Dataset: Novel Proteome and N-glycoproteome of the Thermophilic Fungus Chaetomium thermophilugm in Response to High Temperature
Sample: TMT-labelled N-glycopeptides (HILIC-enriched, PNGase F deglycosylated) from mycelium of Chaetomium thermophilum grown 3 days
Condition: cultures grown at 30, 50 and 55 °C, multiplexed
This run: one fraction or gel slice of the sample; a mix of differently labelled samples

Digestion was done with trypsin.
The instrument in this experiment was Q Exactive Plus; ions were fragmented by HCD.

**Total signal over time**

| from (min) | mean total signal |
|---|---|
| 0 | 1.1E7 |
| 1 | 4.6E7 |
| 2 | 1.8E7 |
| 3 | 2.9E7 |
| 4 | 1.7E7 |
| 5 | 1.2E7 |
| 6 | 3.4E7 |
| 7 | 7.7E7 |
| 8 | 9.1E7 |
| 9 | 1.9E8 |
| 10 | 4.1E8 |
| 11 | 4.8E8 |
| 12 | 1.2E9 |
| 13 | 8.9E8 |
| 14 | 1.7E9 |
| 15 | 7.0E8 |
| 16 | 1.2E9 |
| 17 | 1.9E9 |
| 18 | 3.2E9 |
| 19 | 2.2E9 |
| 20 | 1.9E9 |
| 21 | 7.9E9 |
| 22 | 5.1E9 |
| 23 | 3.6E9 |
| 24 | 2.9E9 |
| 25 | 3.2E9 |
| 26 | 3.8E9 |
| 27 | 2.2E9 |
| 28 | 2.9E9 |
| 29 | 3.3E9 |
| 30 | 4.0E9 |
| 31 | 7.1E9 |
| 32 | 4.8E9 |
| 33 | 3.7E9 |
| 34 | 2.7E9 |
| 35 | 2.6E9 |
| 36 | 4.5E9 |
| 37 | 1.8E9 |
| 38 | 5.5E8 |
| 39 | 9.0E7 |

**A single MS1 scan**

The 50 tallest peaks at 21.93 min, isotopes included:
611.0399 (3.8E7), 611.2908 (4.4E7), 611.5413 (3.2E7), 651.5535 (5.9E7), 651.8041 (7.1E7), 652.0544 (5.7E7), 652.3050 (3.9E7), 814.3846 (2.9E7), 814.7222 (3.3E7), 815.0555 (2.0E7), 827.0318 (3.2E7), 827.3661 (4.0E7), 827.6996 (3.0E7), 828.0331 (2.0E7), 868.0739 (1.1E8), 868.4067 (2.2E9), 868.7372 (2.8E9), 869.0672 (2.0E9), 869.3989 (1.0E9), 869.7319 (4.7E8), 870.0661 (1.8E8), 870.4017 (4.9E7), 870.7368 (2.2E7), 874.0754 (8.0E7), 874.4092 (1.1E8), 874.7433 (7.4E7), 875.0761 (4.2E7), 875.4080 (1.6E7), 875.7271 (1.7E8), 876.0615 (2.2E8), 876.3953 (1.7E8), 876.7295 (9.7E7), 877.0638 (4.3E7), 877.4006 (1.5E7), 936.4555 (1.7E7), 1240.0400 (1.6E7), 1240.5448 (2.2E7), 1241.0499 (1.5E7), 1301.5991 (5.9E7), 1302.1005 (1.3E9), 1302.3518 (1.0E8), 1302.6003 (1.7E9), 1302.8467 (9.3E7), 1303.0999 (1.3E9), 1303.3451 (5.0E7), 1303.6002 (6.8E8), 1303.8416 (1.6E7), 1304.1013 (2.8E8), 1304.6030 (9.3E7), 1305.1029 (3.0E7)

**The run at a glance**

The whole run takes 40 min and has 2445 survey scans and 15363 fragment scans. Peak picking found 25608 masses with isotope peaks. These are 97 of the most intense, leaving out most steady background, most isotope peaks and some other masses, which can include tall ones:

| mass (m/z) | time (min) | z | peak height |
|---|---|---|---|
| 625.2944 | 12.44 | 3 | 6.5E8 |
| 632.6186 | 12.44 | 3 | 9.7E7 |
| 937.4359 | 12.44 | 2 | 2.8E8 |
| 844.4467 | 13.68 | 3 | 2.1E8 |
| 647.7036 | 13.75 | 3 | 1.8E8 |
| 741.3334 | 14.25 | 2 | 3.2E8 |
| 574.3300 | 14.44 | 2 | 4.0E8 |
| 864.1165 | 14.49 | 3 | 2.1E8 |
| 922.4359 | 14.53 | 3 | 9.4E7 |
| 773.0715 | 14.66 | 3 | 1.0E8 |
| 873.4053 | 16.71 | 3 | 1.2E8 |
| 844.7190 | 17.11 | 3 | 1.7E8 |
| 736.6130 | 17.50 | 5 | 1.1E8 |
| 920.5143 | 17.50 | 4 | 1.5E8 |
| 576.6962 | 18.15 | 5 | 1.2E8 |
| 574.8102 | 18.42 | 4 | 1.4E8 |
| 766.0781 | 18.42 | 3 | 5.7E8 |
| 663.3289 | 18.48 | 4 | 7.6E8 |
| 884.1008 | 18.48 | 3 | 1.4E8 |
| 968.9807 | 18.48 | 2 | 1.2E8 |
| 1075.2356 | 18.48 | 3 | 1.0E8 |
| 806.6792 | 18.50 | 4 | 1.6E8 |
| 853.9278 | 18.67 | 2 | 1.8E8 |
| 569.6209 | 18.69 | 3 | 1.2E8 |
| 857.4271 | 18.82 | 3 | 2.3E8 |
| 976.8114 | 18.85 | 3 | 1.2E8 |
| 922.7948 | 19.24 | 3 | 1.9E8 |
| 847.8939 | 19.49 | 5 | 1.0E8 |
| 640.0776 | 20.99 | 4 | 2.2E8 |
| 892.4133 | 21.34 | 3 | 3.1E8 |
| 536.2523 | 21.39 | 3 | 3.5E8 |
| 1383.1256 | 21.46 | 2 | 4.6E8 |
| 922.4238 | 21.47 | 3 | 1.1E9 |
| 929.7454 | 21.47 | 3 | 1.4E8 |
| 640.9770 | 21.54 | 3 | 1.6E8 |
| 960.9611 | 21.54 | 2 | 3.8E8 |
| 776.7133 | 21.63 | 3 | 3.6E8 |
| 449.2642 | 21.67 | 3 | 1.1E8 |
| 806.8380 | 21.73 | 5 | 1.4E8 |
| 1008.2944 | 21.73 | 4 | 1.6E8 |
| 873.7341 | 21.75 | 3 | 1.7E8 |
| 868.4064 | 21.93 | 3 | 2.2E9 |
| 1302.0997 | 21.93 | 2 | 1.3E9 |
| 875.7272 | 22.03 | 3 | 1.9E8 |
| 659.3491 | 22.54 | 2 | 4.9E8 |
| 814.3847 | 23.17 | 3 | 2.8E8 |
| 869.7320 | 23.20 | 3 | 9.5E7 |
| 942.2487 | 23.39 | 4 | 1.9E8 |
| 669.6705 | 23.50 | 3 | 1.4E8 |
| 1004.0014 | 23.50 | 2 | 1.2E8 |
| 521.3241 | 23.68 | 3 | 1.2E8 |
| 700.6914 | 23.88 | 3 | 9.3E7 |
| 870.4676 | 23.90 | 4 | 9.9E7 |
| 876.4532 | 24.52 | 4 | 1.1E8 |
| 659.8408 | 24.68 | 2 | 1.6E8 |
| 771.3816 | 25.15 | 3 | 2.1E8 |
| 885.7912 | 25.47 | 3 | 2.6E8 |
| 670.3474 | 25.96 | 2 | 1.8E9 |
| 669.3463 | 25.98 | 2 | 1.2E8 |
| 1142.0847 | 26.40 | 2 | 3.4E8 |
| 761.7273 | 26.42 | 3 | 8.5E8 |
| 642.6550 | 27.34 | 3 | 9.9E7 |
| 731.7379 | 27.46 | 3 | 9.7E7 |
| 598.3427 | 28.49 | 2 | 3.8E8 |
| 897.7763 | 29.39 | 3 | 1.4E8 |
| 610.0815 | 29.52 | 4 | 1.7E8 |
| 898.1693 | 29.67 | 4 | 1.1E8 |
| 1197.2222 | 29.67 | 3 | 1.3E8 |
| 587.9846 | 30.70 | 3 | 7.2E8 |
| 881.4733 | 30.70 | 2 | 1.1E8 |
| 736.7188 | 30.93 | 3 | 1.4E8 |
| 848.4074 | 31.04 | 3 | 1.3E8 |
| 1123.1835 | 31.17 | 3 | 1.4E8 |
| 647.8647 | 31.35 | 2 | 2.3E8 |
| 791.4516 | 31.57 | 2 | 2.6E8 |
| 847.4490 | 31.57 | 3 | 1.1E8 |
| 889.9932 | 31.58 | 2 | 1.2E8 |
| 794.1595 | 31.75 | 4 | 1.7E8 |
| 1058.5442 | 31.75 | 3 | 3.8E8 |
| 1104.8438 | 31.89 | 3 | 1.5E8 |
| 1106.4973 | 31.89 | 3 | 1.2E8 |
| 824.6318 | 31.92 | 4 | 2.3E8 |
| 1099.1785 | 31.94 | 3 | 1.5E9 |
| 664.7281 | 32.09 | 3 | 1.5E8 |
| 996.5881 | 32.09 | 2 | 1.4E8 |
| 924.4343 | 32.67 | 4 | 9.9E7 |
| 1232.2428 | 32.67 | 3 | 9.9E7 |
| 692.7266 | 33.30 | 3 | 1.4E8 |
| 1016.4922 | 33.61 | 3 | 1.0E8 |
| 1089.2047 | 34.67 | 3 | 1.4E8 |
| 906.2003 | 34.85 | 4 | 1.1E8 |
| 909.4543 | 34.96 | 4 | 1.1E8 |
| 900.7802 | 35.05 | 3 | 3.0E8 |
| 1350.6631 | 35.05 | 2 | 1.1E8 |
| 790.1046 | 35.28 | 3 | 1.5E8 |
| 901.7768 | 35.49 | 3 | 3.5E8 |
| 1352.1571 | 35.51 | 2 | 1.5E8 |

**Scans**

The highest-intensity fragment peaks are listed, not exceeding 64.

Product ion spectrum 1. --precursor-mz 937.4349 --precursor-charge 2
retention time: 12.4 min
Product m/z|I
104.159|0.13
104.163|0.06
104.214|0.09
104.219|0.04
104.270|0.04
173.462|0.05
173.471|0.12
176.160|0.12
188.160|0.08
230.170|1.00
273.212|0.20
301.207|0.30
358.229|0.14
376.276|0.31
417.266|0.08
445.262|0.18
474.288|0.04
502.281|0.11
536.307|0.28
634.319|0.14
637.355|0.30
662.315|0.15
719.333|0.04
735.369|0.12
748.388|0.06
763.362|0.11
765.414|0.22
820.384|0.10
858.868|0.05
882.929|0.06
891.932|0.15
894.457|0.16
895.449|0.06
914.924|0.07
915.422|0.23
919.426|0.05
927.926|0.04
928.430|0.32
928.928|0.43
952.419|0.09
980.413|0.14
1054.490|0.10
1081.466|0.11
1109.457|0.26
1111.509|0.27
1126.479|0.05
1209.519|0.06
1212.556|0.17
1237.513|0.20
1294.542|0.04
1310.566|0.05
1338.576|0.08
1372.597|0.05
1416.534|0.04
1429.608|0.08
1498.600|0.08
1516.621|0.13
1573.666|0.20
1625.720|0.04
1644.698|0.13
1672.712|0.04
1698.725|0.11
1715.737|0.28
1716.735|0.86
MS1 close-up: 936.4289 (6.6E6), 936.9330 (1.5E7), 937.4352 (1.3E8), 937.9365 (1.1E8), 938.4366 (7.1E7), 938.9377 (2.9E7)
Peak annotations:
376.276  y1 +K(+229.16)
536.307  y2 +C(+57.02)
637.355  y3 +T
765.414  y4 +Q
894.457  y5 +E
1054.490  y6 +C(+57.02)
1111.509  y7 +G
1212.556  y8 +T
1372.597  y9 +C(+57.02)
1429.608  y10 +G
1573.666  y12 +GS
301.207  b1 +(+229.16)-A
358.229  b2 +G
445.262  b3 +S
502.281  b4 +G
662.315  b5 +C(+57.02)
763.362  b6 +T
820.384  b7 +G
980.413  b8 +C(+57.02)
1109.457  b9 +E
1237.513  b10 +Q
1338.576  b11 +T
1498.600  b12 +C(+57.02)
748.388  y4-NH3
273.212  a1
417.266  a3
474.288  a4
634.319  a5
735.369  a6
952.419  a8
1081.466  a9
1209.519  a10
1310.566  a11
928.430  p-H2O++
928.928  p-NH3++
230.170  intact tag
Peptide: (+229.16)-AGSGC(+57.02)TGC(+57.02)EQTC(+57.02)K(+229.16) [0.99]
From: lytic cellulose monooxygenase (C4-dehydrogenating) (CTHT_0022130, G0S408, Chaetomium thermophilum)

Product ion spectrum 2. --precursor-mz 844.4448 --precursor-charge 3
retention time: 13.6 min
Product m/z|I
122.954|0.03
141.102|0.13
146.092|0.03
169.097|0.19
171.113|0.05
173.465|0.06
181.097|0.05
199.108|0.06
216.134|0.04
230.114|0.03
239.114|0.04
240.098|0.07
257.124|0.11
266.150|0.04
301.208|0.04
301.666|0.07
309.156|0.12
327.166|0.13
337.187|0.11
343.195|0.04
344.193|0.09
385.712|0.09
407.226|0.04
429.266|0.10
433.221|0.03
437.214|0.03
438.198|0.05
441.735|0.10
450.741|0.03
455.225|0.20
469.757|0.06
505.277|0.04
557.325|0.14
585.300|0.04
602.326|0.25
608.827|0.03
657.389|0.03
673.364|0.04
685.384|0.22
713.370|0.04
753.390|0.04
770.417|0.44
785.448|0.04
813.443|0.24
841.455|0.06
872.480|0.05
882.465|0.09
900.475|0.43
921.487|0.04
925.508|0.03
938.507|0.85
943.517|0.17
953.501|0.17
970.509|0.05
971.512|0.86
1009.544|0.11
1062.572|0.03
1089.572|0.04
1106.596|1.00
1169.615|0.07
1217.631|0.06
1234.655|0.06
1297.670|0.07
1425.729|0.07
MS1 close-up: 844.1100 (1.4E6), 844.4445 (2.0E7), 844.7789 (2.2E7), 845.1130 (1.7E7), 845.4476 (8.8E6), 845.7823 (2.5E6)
Peak annotations:
505.277  y5
602.326  y6 +P
301.666  y6++
673.364  y7 +A
337.187  y7++
770.417  y8 +P
385.712  y8++
841.455  y9 +A
938.507  y10 +P
469.757  y10++
1009.544  y11 +A
1106.596  y12 +P
1234.655  y13 +Q
301.208  b1 +(+229.16)-A
429.266  b2 +Q
557.325  b3 +Q
685.384  b4 +Q
813.443  b5 +Q
900.475  b6 +S
971.512  b7 +A
1169.615  b9 +PT
1297.670  b10 +Q
1425.729  b11 +Q
585.300  y6-NH3
753.390  y8-NH3
921.487  y10-NH3
1089.572  y12-NH3
1217.631  y13-NH3
608.827  y13-H2O++
882.465  b6-H2O
953.501  b7-H2O
657.389  a4
785.448  a5
872.480  a6
943.517  a7
141.102  internal-AP-CO
169.097  internal-AP
171.113  internal-PT-CO
181.097  internal-PT-H2O
199.108  internal-PT
230.114  internal-TQ
257.124  internal-QQ
266.150  internal-PAP
309.156  internal-PTQ-H2O
327.166  internal-PTQ
455.225  internal-PTQQ
Peptide: (+229.16)-AQQQQSAPTQQPAPAPAPATTGR [0.99]
From: SANT SWI3, ADA2, N-coR and TFIIIB'' DNA-binding domain-containing protein (CTHT_0072500, G0SFX6, Chaetomium thermophilum)

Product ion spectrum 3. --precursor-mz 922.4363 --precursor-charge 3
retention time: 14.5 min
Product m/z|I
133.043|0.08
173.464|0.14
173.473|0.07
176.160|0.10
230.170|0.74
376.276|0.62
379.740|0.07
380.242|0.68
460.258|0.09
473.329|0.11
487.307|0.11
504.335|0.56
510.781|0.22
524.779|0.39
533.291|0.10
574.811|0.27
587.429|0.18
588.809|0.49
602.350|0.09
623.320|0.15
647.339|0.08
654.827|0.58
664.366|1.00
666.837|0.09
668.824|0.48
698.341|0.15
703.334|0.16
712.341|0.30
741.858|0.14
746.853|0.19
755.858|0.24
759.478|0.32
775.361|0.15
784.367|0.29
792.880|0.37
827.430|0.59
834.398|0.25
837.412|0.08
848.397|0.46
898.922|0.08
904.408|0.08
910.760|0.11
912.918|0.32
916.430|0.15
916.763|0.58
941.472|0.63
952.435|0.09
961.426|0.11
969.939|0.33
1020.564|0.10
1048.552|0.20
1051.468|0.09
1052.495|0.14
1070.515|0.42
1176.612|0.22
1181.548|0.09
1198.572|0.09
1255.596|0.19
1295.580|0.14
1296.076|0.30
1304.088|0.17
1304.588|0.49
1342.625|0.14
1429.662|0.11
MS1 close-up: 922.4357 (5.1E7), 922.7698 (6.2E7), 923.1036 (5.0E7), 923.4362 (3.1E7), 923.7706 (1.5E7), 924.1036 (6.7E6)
Peak annotations:
376.276  y1 +K(+229.16)
504.335  y2 +Q
664.366  y3 +C(+57.02)
827.430  y4 +Y
941.472  y5 +N
1070.515  y6 +E
1198.572  y7 +Q
1255.596  y8 +G
1342.625  y9 +S
1429.662  y10 +S
587.429  b1 +(+229.16)-K(+229.16)
759.478  b3 +GD
380.242  b3++
460.258  b4++ +C(+57.02)
1048.552  b5 +E
524.779  b5++
1176.612  b6 +Q
588.809  b6++
668.824  b7++ +C(+57.02)
712.341  b8++ +S
755.858  b9++ +S
784.367  b10++ +G
848.397  b11++ +Q
912.918  b12++ +E
969.939  b13++ +N
1051.468  b14++ +Y
487.307  y2-NH3
647.339  y3-NH3
1052.495  y6-H2O
1181.548  y7-NH3
703.334  b8-H2O++
746.853  b9-H2O++
775.361  b10-H2O++
904.408  b12-NH3++
961.426  b13-NH3++
916.430  p-H2O+++
916.763  p-NH3+++
133.043  Imm-C(cam)
230.170  intact tag
Peptide: (+229.16)-K(+229.16)GDC(+57.02)EQC(+57.02)SSGQENYC(+57.02)QK(+229.16) [0.99]
From: alcohol dehydrogenase (NADP(+)) (CTHT_0000590, G0RYU3, Chaetomium thermophilum)

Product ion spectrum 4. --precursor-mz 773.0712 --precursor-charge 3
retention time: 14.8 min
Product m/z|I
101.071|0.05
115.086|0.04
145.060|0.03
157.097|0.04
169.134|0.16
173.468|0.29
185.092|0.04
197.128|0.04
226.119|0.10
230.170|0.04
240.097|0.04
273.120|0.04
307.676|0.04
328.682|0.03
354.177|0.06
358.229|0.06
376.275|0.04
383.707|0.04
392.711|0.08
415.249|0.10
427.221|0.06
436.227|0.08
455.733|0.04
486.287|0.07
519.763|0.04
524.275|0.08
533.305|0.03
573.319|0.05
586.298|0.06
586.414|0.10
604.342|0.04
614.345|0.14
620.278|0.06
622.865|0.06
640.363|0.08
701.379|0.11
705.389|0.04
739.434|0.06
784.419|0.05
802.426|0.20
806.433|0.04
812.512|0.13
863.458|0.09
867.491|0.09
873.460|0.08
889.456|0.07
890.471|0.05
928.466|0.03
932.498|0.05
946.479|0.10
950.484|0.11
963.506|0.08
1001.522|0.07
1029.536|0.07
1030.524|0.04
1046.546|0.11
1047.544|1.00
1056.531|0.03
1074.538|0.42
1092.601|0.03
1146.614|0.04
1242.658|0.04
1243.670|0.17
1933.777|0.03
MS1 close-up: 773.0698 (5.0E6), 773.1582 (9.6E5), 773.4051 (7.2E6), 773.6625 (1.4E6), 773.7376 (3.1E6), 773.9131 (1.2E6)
Peak annotations:
533.305  y5
604.342  y6 +A
705.389  y7 +T
806.433  y8 +T
863.458  y9 +G
950.484  y10 +S
1047.544  y11 +P
524.275  y11++
1146.614  y12 +V
1243.670  y13 +P
358.229  b1 +(+229.16)-Q
486.287  b2 +Q
614.345  b3 +Q
701.379  b4 +S
802.426  b5 +T
889.456  b6 +S
946.479  b7 +G
1074.538  b8 +Q
1029.536  y11-H2O
1030.524  y11-NH3
784.419  b5-H2O
928.466  b7-H2O
1056.531  b8-H2O
1046.546  a8
145.060  internal-SG
157.097  internal-PS-CO
169.134  internal-PV-CO
185.092  internal-PS
197.128  internal-PV
226.119  internal-QP
273.120  internal-SGQ
101.071  Imm-Q
230.170  intact tag
Peptide: (+229.16)-QQQSTSGQPVPSGTTAATVSR [0.99]
From: Class E vacuolar protein-sorting machinery protein HSE1 (CTHT_0042300, G0SAH4, Chaetomium thermophilum)

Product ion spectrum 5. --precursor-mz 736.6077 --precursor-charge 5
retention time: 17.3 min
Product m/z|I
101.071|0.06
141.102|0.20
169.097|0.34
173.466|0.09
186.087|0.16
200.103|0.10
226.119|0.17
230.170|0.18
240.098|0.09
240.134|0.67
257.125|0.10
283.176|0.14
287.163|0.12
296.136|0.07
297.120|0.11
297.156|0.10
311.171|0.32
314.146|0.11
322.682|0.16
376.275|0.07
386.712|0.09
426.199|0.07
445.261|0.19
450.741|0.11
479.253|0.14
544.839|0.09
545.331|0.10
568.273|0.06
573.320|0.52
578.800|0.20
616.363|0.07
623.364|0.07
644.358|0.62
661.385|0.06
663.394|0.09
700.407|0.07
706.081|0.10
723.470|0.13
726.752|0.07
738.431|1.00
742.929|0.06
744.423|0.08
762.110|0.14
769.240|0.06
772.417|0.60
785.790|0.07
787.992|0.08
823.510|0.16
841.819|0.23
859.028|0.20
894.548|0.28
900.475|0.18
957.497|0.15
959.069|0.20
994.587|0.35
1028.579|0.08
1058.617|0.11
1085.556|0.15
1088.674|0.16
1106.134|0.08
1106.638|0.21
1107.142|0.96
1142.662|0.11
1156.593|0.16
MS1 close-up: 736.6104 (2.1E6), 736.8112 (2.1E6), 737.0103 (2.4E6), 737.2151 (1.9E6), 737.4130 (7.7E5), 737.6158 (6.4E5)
Peak annotations:
376.275  y1 +K(+229.16)
1088.674  y5
544.839  y5++
723.470  y6++ +K(+229.16)
787.992  y7++ +E
823.510  y8++ +A
859.028  y9++ +A
894.548  y10++ +A
959.069  y11++ +E
994.587  y12++ +A
663.394  y12+++
1058.617  y13++ +Q
706.081  y13+++
1107.142  y14++ +P
738.431  y14+++
1142.662  y15++ +A
762.110  y15+++
785.790  y16+++ +A
841.819  y18+++ +PA
445.261  b2 +(+229.16)-SQ
573.320  b3 +Q
644.358  b4 +A
772.417  b5 +Q
900.475  b6 +Q
957.497  b7 +G
1085.556  b8 +Q
1156.593  b9 +A
545.331  a3
616.363  a4
744.423  a5
141.102  internal-AP-CO
169.097  internal-AP
186.087  internal-QG
200.103  internal-QA
226.119  internal-PQ
240.134  internal-APA
257.125  internal-QQ
297.156  internal-QAP
311.171  internal-APAA
314.146  internal-QQG
426.199  internal-PQAE
568.273  internal-PQAEAA
101.071  Imm-Q
230.170  intact tag
Peptide: (+229.16)-SQQAQQGQAPAAAPQAEAAAEK(+229.16)PK(+229.16)EEK(+229.16) [0.99]
From: Polyadenylate-binding protein (CTHT_0042990, G0SAP2, Chaetomium thermophilum)

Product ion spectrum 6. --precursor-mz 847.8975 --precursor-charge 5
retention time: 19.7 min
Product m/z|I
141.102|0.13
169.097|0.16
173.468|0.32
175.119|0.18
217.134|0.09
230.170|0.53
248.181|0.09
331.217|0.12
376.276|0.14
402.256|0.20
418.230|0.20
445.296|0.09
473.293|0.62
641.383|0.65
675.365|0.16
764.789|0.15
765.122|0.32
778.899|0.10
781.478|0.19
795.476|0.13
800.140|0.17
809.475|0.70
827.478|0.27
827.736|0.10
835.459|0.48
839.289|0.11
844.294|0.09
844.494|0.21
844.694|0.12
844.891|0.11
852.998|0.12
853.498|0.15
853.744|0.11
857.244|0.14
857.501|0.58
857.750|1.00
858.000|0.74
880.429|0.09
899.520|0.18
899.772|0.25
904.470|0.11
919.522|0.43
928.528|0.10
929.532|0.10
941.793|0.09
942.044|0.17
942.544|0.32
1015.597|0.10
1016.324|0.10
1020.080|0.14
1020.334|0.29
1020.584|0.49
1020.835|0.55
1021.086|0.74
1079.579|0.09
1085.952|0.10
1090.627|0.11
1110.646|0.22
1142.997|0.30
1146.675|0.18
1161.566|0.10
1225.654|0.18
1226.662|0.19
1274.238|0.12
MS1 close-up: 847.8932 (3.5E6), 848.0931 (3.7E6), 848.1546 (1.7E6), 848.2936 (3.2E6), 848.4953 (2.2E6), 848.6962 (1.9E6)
Peak annotations:
175.119  y1 +R
827.478  y8
928.528  y9 +T
1225.654  y12 +PAE
919.522  y16++
1146.675  y18++ +PK(+229.16)
764.789  y18+++
1274.238  y21++ +PAS
1110.646  y26+++
1142.997  y27+++ +P
331.217  b1 +(+229.16)-T
402.256  b2 +A
473.293  b3 +A
641.383  b5 +PA
809.475  b7 +PA
1021.086  b17++
800.140  b18+++ +K(+229.16)
445.296  a3
781.478  a7
844.294  p-H2O^5
844.494  p-NH3^5
230.170  intact tag
765.122  y18+++ 13C
844.694  p-NH3^5 13C
844.891  p-NH3^5 13C2
929.532  y9 13C
1226.662  y12 13C
Peptide: (+229.16)-TAAPAPAPPK(+229.16)QEAPASPK(+229.16)PASK(+229.16)PAETPAVTLGNR [0.90]
From: dihydrolipoyllysine-residue succinyltransferase (CTHT_0048180, G0SAX9, Chaetomium thermophilum)

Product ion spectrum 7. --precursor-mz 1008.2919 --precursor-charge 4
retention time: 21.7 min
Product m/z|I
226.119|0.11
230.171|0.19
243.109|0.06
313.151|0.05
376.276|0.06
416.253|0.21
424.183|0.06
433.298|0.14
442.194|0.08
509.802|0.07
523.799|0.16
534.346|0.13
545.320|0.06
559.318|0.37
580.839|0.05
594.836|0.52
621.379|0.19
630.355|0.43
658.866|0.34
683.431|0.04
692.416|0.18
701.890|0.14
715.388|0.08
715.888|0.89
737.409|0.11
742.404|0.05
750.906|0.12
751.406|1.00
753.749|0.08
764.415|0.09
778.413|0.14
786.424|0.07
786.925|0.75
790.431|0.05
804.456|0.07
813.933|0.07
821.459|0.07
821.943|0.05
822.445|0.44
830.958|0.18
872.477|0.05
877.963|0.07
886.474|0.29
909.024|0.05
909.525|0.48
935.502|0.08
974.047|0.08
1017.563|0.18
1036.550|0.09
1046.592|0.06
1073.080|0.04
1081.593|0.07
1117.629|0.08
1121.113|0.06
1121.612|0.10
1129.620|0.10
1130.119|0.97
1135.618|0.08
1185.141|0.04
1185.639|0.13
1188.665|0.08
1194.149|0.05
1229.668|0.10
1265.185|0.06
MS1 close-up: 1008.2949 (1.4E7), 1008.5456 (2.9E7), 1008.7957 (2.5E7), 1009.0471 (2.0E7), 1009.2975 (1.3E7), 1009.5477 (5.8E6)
Peak annotations:
376.276  y1 +K(+229.16)
433.298  y2 +G
534.346  y3 +T
621.379  y4 +S
692.416  y5 +A
821.459  y6 +E
935.502  y7 +N
1036.550  y8 +T
1135.618  y9 +V
804.456  y11++ +K(+229.16)D
909.525  y13++ +PL
974.047  y14++ +E
1017.563  y15++ +S
1081.593  y16++ +Q
1130.119  y17++ +P
753.749  y17+++
1194.149  y18++ +Q
1229.668  y19++ +A
1265.185  y20++ +A
416.253  b3++ +(+229.16)-K(+229.16)ED
1046.592  b6 +SGA
523.799  b6++
1117.629  b7 +A
559.318  b7++
1188.665  b8 +A
594.836  b8++
630.355  b9++ +A
658.866  b10++ +G
715.888  b11++ +N
751.406  b12++ +A
786.925  b13++ +A
822.445  b14++ +A
886.474  b15++ +Q
1073.080  y16-NH3++
1121.113  y17-H2O++
1121.612  y17-NH3++
1185.141  y18-H2O++
1185.639  y18-NH3++
742.404  b12-H2O++
778.413  b13-NH3++
813.933  b14-NH3++
877.963  b15-NH3++
226.119  internal-QP
243.109  internal-AGN
313.151  internal-PQS
442.194  internal-PQSE
683.431  internal-PLK(+229.16)D
230.171  intact tag
Peptide: (+229.16)-K(+229.16)EDSGAAAAGNAAAQPQSEPLK(+229.16)DVTNEASTGK(+229.16) [0.99]
From: RRM domain-containing protein (CTHT_0034440, G0S6C7, Chaetomium thermophilum)

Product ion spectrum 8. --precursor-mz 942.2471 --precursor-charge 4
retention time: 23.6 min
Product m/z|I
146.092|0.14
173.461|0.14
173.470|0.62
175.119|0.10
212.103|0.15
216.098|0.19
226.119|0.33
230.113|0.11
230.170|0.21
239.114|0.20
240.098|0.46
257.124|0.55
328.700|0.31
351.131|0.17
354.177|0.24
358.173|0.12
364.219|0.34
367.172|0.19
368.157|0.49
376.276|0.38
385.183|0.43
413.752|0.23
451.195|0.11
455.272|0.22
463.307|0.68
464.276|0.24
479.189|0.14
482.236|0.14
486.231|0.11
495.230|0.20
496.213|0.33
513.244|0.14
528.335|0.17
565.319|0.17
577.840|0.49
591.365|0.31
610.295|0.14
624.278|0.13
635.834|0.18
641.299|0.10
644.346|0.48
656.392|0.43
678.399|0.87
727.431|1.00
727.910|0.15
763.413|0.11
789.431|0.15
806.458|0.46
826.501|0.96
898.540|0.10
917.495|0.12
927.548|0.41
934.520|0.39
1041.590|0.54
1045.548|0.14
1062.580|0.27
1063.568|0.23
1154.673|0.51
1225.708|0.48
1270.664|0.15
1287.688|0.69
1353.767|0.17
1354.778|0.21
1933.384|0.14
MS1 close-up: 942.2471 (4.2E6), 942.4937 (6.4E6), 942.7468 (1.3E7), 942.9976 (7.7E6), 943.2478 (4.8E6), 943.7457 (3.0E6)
Peak annotations:
376.276  y1 +K(+229.16)
463.307  y2 +S
591.365  y3 +Q
678.399  y4 +S
806.458  y5 +Q
934.520  y6 +Q
1062.580  y7 +Q
1287.688  y9 +PQ
644.346  y9++
528.335  b3 +(+229.16)-LAN
656.392  b4 +Q
727.431  b5 +A
826.501  b6 +V
927.548  b7 +T
1041.590  b8 +N
1154.673  b9 +L
1225.708  b10 +A
1353.767  b11 +Q
789.431  y5-NH3
917.495  y6-NH3
1045.548  y7-NH3
1270.664  y9-NH3
635.834  y9-NH3++
212.103  internal-QT-H2O
216.098  internal-TN
226.119  internal-QP
230.113  internal-QT
257.124  internal-QQ
354.177  internal-QQP
358.173  internal-QTQ
385.183  internal-QQQ
482.236  internal-QQQP
486.231  internal-QTQQ
513.244  internal-QQQQ
610.295  internal-PQQQQ
230.170  intact tag
1354.778  b11 13C
Peptide: (+229.16)-LANQAVTNLAQTQQQQQQQQPQQQQSQSK(+229.16) [0.99]
From: Uncharacterized protein (CTHT_0035080, G0S6P1, Chaetomium thermophilum)

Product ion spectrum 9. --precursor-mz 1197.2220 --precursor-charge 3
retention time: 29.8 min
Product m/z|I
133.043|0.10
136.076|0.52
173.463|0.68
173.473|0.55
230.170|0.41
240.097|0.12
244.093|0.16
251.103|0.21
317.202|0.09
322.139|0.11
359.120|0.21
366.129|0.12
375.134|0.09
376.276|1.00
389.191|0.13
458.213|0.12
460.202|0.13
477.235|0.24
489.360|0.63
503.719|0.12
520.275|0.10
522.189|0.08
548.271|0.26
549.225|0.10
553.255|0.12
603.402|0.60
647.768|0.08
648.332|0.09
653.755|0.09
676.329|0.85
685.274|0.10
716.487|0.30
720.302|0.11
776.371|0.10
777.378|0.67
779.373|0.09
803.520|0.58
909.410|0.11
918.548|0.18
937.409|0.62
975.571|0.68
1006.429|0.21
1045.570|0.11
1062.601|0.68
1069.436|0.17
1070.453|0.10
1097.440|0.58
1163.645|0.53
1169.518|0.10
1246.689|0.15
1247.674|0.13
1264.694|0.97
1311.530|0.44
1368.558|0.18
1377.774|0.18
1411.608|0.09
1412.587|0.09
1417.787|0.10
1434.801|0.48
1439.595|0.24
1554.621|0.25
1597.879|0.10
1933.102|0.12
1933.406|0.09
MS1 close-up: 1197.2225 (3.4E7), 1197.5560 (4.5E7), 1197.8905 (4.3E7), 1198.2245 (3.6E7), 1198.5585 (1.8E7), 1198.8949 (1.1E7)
Peak annotations:
376.276  y1 +K(+229.16)
489.360  y2 +L
603.402  y3 +N
716.487  y4 +L
803.520  y5 +S
918.548  y6 +D
975.571  y7 +G
1062.601  y8 +S
1163.645  y9 +T
1264.694  y10 +T
1377.774  y11 +I
1434.801  y12 +G
1597.879  y13 +Y
317.202  b1 +(+229.16)-S
477.235  b2 +C(+57.02)
548.271  b3 +A
676.329  b4 +Q
777.378  b5 +T
937.409  b6 +C(+57.02)
1097.440  b7 +C(+57.02)
1311.530  b9 +VD
1368.558  b10 +G
1439.595  b11 +A
1554.621  b12 +D
1045.570  y8-NH3
1246.689  y10-H2O
1247.674  y10-NH3
1417.787  y12-NH3
520.275  a3
648.332  a4
909.410  a6
1411.608  a11
244.093  internal-DGA
251.103  internal-YS
322.139  internal-TYG
359.120  internal-DGAD
366.129  internal-DYS
375.134  internal-C(+57.02)VD
133.043  Imm-C(cam)
136.076  Imm-Y
230.170  intact tag
Peptide: (+229.16)-SC(+57.02)AQTC(+57.02)C(+57.02)VDGADYSSTYGITTSGDSLNLK(+229.16) [0.99]
From: Glucanase (CTHT_0031000, G0S477, Chaetomium thermophilum)

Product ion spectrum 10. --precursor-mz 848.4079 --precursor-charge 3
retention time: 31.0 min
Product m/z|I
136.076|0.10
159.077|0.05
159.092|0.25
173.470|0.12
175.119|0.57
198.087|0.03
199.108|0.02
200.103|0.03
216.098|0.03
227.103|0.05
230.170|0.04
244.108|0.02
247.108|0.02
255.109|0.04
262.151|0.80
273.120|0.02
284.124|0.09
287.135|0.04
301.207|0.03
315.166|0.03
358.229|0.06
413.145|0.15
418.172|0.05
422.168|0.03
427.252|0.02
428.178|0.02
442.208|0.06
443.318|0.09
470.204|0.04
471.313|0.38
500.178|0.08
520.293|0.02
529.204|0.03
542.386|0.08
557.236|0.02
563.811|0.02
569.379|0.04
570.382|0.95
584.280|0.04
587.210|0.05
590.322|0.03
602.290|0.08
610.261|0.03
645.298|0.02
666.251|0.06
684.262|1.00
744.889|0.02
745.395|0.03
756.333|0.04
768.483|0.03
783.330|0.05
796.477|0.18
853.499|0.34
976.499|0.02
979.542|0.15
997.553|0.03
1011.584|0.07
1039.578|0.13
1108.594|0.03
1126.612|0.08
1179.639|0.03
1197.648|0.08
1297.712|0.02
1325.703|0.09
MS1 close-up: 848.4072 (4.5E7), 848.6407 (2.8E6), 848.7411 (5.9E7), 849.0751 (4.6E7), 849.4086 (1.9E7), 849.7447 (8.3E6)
Peak annotations:
175.119  y1 +R
262.151  y2 +S
413.145  y3 +C(+47.98)
500.178  y4 +S
587.210  y5 +S
684.262  y6 +P
783.330  y7 +V
301.207  b1 +(+229.16)-A
358.229  b2 +G
471.313  b3 +I
570.382  b4 +V
796.477  b6 +PE
853.499  b7 +G
1039.578  b8 +W
1126.612  b9 +S
1197.648  b10 +A
1325.703  b11 +Q
666.251  y6-H2O
1108.594  b9-H2O
1179.639  b10-H2O
443.318  a3
542.386  a4
768.483  a6
1011.584  a8
1297.712  a11
159.077  internal-SA
198.087  internal-NT-H2O
199.108  internal-PE-CO
200.103  internal-AQ
216.098  internal-NT
227.103  internal-PE
244.108  internal-GW
255.109  internal-GNT-H2O
273.120  internal-GNT
284.124  internal-PEG
287.135  internal-SAQ
315.166  internal-NTV
470.204  internal-PEGW
557.236  internal-PEGWS
136.076  Imm-Y
159.092  Imm-W
230.170  intact tag
Peptide: (+229.16)-AGIVPEGWSAQYGNTVPSSC(+47.98)SR [0.90]
From: Glucoamylase (CTHT_0002240, G0RZA2, Chaetomium thermophilum)

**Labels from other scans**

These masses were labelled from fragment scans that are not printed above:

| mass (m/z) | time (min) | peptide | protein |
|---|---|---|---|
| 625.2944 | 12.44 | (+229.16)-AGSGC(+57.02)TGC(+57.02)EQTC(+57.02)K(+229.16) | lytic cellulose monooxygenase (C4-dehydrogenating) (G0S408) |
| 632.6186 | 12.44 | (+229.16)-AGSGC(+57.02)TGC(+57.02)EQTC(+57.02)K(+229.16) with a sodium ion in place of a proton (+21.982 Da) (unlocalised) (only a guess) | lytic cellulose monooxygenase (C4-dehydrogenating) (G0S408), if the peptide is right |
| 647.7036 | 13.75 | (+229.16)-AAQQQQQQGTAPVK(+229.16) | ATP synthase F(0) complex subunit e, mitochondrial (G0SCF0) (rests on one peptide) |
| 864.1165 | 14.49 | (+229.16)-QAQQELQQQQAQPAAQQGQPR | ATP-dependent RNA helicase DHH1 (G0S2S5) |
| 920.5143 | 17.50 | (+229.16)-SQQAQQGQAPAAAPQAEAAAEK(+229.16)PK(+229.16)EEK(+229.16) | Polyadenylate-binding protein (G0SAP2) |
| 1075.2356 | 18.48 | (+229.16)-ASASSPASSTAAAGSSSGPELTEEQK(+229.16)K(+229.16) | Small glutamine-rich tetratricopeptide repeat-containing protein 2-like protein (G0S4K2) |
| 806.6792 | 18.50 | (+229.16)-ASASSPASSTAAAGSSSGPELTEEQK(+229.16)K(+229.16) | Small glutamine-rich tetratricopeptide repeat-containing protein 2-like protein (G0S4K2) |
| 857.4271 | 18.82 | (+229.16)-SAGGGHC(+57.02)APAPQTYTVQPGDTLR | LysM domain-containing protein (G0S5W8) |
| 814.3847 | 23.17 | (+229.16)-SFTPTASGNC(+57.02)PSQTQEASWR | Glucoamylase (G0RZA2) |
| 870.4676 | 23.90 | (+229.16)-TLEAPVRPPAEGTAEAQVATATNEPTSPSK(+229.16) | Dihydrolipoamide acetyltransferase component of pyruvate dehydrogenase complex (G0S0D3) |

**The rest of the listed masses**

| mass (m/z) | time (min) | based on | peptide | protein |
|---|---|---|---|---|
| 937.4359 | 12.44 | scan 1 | (+229.16)-AGSGC(+57.02)TGC(+57.02)EQTC(+57.02)K(+229.16) | lytic cellulose monooxygenase (C4-dehydrogenating) (G0S408) |
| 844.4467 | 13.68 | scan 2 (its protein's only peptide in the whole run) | (+229.16)-AQQQQSAPTQQPAPAPAPATTGR | SANT SWI3, ADA2, N-coR and TFIIIB'' DNA-binding domain-containing protein (G0SFX6) (rests on one peptide) |
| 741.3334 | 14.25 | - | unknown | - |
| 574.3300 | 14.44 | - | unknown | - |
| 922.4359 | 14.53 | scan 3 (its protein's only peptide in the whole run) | (+229.16)-K(+229.16)GDC(+57.02)EQC(+57.02)SSGQENYC(+57.02)QK(+229.16) | alcohol dehydrogenase (NADP(+)) (G0RYU3) (rests on one peptide) |
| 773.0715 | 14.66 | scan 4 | (+229.16)-QQQSTSGQPVPSGTTAATVSR | Class E vacuolar protein-sorting machinery protein HSE1 (G0SAH4) |
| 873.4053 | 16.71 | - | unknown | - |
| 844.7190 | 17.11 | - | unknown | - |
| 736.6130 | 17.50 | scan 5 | (+229.16)-SQQAQQGQAPAAAPQAEAAAEK(+229.16)PK(+229.16)EEK(+229.16) | Polyadenylate-binding protein (G0SAP2) |
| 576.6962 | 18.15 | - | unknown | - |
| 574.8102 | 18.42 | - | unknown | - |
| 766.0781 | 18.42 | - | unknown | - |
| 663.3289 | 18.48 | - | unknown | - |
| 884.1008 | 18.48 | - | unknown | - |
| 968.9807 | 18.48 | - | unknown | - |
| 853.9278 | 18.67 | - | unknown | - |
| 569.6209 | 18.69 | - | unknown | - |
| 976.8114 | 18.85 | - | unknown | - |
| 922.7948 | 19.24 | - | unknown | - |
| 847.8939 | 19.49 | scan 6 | (+229.16)-TAAPAPAPPK(+229.16)QEAPASPK(+229.16)PASK(+229.16)PAETPAVTLGNR | dihydrolipoyllysine-residue succinyltransferase (G0SAX9) |
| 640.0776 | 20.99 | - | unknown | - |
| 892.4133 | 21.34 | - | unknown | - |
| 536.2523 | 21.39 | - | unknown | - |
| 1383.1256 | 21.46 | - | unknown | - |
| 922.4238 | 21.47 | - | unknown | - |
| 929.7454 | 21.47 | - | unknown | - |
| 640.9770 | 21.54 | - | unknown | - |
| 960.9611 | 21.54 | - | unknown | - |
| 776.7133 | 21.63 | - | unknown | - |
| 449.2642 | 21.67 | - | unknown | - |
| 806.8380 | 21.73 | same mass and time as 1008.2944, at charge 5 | (+229.16)-K(+229.16)EDSGAAAAGNAAAQPQSEPLK(+229.16)DVTNEASTGK(+229.16) | RRM domain-containing protein (G0S6C7) |
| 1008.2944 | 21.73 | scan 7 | (+229.16)-K(+229.16)EDSGAAAAGNAAAQPQSEPLK(+229.16)DVTNEASTGK(+229.16) | RRM domain-containing protein (G0S6C7) |
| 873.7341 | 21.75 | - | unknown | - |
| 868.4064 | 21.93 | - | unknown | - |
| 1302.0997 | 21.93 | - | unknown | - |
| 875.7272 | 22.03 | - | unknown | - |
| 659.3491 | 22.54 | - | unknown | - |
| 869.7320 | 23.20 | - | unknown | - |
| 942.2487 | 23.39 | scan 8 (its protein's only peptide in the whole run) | (+229.16)-LANQAVTNLAQTQQQQQQQQPQQQQSQSK(+229.16) | Uncharacterized protein (G0S6P1) (rests on one peptide) |
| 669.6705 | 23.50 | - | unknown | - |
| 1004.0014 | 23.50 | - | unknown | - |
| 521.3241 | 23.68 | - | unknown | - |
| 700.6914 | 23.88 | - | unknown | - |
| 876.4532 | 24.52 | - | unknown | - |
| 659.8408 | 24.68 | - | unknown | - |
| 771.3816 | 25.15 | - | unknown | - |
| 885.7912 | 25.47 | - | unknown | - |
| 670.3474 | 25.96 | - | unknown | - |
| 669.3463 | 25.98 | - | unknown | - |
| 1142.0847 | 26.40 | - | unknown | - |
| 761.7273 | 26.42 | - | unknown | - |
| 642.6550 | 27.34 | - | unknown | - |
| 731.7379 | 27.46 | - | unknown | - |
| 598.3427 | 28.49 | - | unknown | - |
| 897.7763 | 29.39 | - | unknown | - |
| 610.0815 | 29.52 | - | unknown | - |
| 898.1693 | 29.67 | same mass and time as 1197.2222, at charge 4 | (+229.16)-SC(+57.02)AQTC(+57.02)C(+57.02)VDGADYSSTYGITTSGDSLNLK(+229.16) | Glucanase (G0S477) |
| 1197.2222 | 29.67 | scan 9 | (+229.16)-SC(+57.02)AQTC(+57.02)C(+57.02)VDGADYSSTYGITTSGDSLNLK(+229.16) | Glucanase (G0S477) |
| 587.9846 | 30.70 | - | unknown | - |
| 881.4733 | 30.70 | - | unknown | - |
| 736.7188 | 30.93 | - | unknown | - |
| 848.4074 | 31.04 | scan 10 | (+229.16)-AGIVPEGWSAQYGNTVPSSC(+47.98)SR | Glucoamylase (G0RZA2) |
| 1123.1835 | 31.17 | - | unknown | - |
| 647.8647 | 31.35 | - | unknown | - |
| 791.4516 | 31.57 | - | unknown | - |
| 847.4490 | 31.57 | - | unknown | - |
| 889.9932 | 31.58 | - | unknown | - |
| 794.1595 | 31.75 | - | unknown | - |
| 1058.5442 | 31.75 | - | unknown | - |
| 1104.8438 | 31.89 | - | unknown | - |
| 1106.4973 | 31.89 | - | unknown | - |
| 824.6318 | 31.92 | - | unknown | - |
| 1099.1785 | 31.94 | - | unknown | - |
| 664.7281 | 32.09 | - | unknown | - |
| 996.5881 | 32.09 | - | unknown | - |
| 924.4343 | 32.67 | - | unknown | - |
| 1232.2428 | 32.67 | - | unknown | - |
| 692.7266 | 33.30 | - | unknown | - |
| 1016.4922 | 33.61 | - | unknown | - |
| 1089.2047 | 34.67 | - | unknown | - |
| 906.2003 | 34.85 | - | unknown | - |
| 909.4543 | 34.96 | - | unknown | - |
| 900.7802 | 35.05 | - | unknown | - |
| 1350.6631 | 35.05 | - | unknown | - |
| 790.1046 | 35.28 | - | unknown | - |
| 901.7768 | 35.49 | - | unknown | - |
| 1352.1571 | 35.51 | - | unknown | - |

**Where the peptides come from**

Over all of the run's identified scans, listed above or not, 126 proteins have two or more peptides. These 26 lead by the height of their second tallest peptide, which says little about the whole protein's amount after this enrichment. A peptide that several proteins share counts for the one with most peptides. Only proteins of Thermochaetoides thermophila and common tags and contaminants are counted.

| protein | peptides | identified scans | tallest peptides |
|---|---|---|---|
| Glucoamylase (CTHT_0002240, G0RZA2, Chaetomium thermophilum) | 16 | 37 | 2.8E8 1.3E8 2.8E7 |
| LysM domain-containing protein (CTHT_0025200, G0S5W8, Chaetomium thermophilum) | 7 | 21 | 2.3E8 5.3E7 1.9E7 |
| RRM domain-containing protein (CTHT_0034440, G0S6C7, Chaetomium thermophilum) | 5 | 11 | 1.6E8 2.6E7 2.0E6 |
| RNB domain-containing protein (CTHT_0027950, G0S7F4, Chaetomium thermophilum) | 5 | 13 | 5.1E7 2.5E7 1.3E6 |
| ATP-dependent RNA helicase DHH1 (CTHT_0018310, G0S2S5, Chaetomium thermophilum) | 5 | 23 | 2.1E8 1.5E7 1.6E6 |
| lytic cellulose monooxygenase (C4-dehydrogenating) (CTHT_0022130, G0S408, Chaetomium thermophilum) | 6 | 22 | 6.5E8 1.4E7 1.2E7 |
| Iron-sulfur cluster biogenesis chaperone, mitochondrial (CTHT_0033740, G0S5V3, Chaetomium thermophilum) | 4 | 6 | 1.5E7 1.3E7 1.7E6 |
| Glucanase (CTHT_0031000, G0S477, Chaetomium thermophilum) | 14 | 29 | 1.3E8 1.1E7 9.3E6 |
| Translation initiation factor 4B-like protein (CTHT_0026950, G0S6U9, Chaetomium thermophilum) | 5 | 12 | 1.6E7 1.0E7 9.8E6 |
| dihydrolipoyllysine-residue succinyltransferase (CTHT_0048180, G0SAX9, Chaetomium thermophilum) | 4 | 8 | 1.0E8 9.9E6 4.5E6 |
| Cytochrome oxidase c assembly-domain-containing protein (CTHT_0044980, G0S990, Chaetomium thermophilum) | 2 | 7 | 1.4E7 9.8E6 |
| HTH La-type RNA-binding domain-containing protein (CTHT_0009940, G0S0G5, Chaetomium thermophilum) | 8 | 11 | 2.5E7 9.2E6 5.6E6 |
| Uncharacterized protein (CTHT_0013550, G0S1G8, Chaetomium thermophilum) | 3 | 11 | 4.5E7 9.1E6 4.2E6 |
| Glyceraldehyde-3-phosphate dehydrogenase (CTHT_0004880, G0RXZ8, Chaetomium thermophilum) | 3 | 4 | 1.2E7 8.9E6 7.4E6 |
| Keratin, type II cytoskeletal 2 epidermal (KRT2, P35908, Homo sapiens), a common contaminant | 3 | 5 | 9.0E6 8.5E6 3.1E5 |
| GYF domain-containing protein (CTHT_0064880, G0SG34, Chaetomium thermophilum) | 3 | 11 | 3.7E7 7.6E6 3.1E6 |
| Uncharacterized protein (CTHT_0011520, G0S0W9, Chaetomium thermophilum) | 6 | 10 | 2.6E7 7.5E6 5.2E6 |
| Putative transcription factor (CTHT_0051900, G0SDI4, Chaetomium thermophilum) | 2 | 3 | 1.0E7 7.5E6 |
| Eukaryotic translation initiation factor 3 subunit A (TIF32, G0SHB1, Chaetomium thermophilum) | 3 | 11 | 1.4E7 6.9E6 8.9E5 |
| Keratin, type I cytoskeletal 10 (KRT10, P13645, Homo sapiens), a common contaminant | 3 | 5 | 1.0E7 6.7E6 8.5E5 |
| EDC4-like protein pdc1 beta-propeller domain-containing protein (CTHT_0007720, G0RYS4, Chaetomium thermophilum) | 2 | 12 | 1.6E7 6.0E6 |
| Septin-like protein (CTHT_0032480, G0S572, Chaetomium thermophilum) | 2 | 5 | 2.4E7 5.8E6 |
| RNA polymerase II degradation factor 1 (CTHT_0035110, G0S6P4, Chaetomium thermophilum) | 6 | 9 | 1.1E7 5.7E6 4.6E6 |
| Protein-lysine N-methyltransferase EFM4 (EFM4, G0S6J0, Chaetomium thermophilum) | 8 | 18 | 5.7E6 5.5E6 4.2E6 |
| Class E vacuolar protein-sorting machinery protein HSE1 (CTHT_0042300, G0SAH4, Chaetomium thermophilum) | 3 | 9 | 1.0E8 5.4E6 1.7E6 |
| Putative woronin body protein (CTHT_0014000, G0S1L2, Chaetomium thermophilum) | 5 | 20 | 1.5E7 5.3E6 3.0E6 |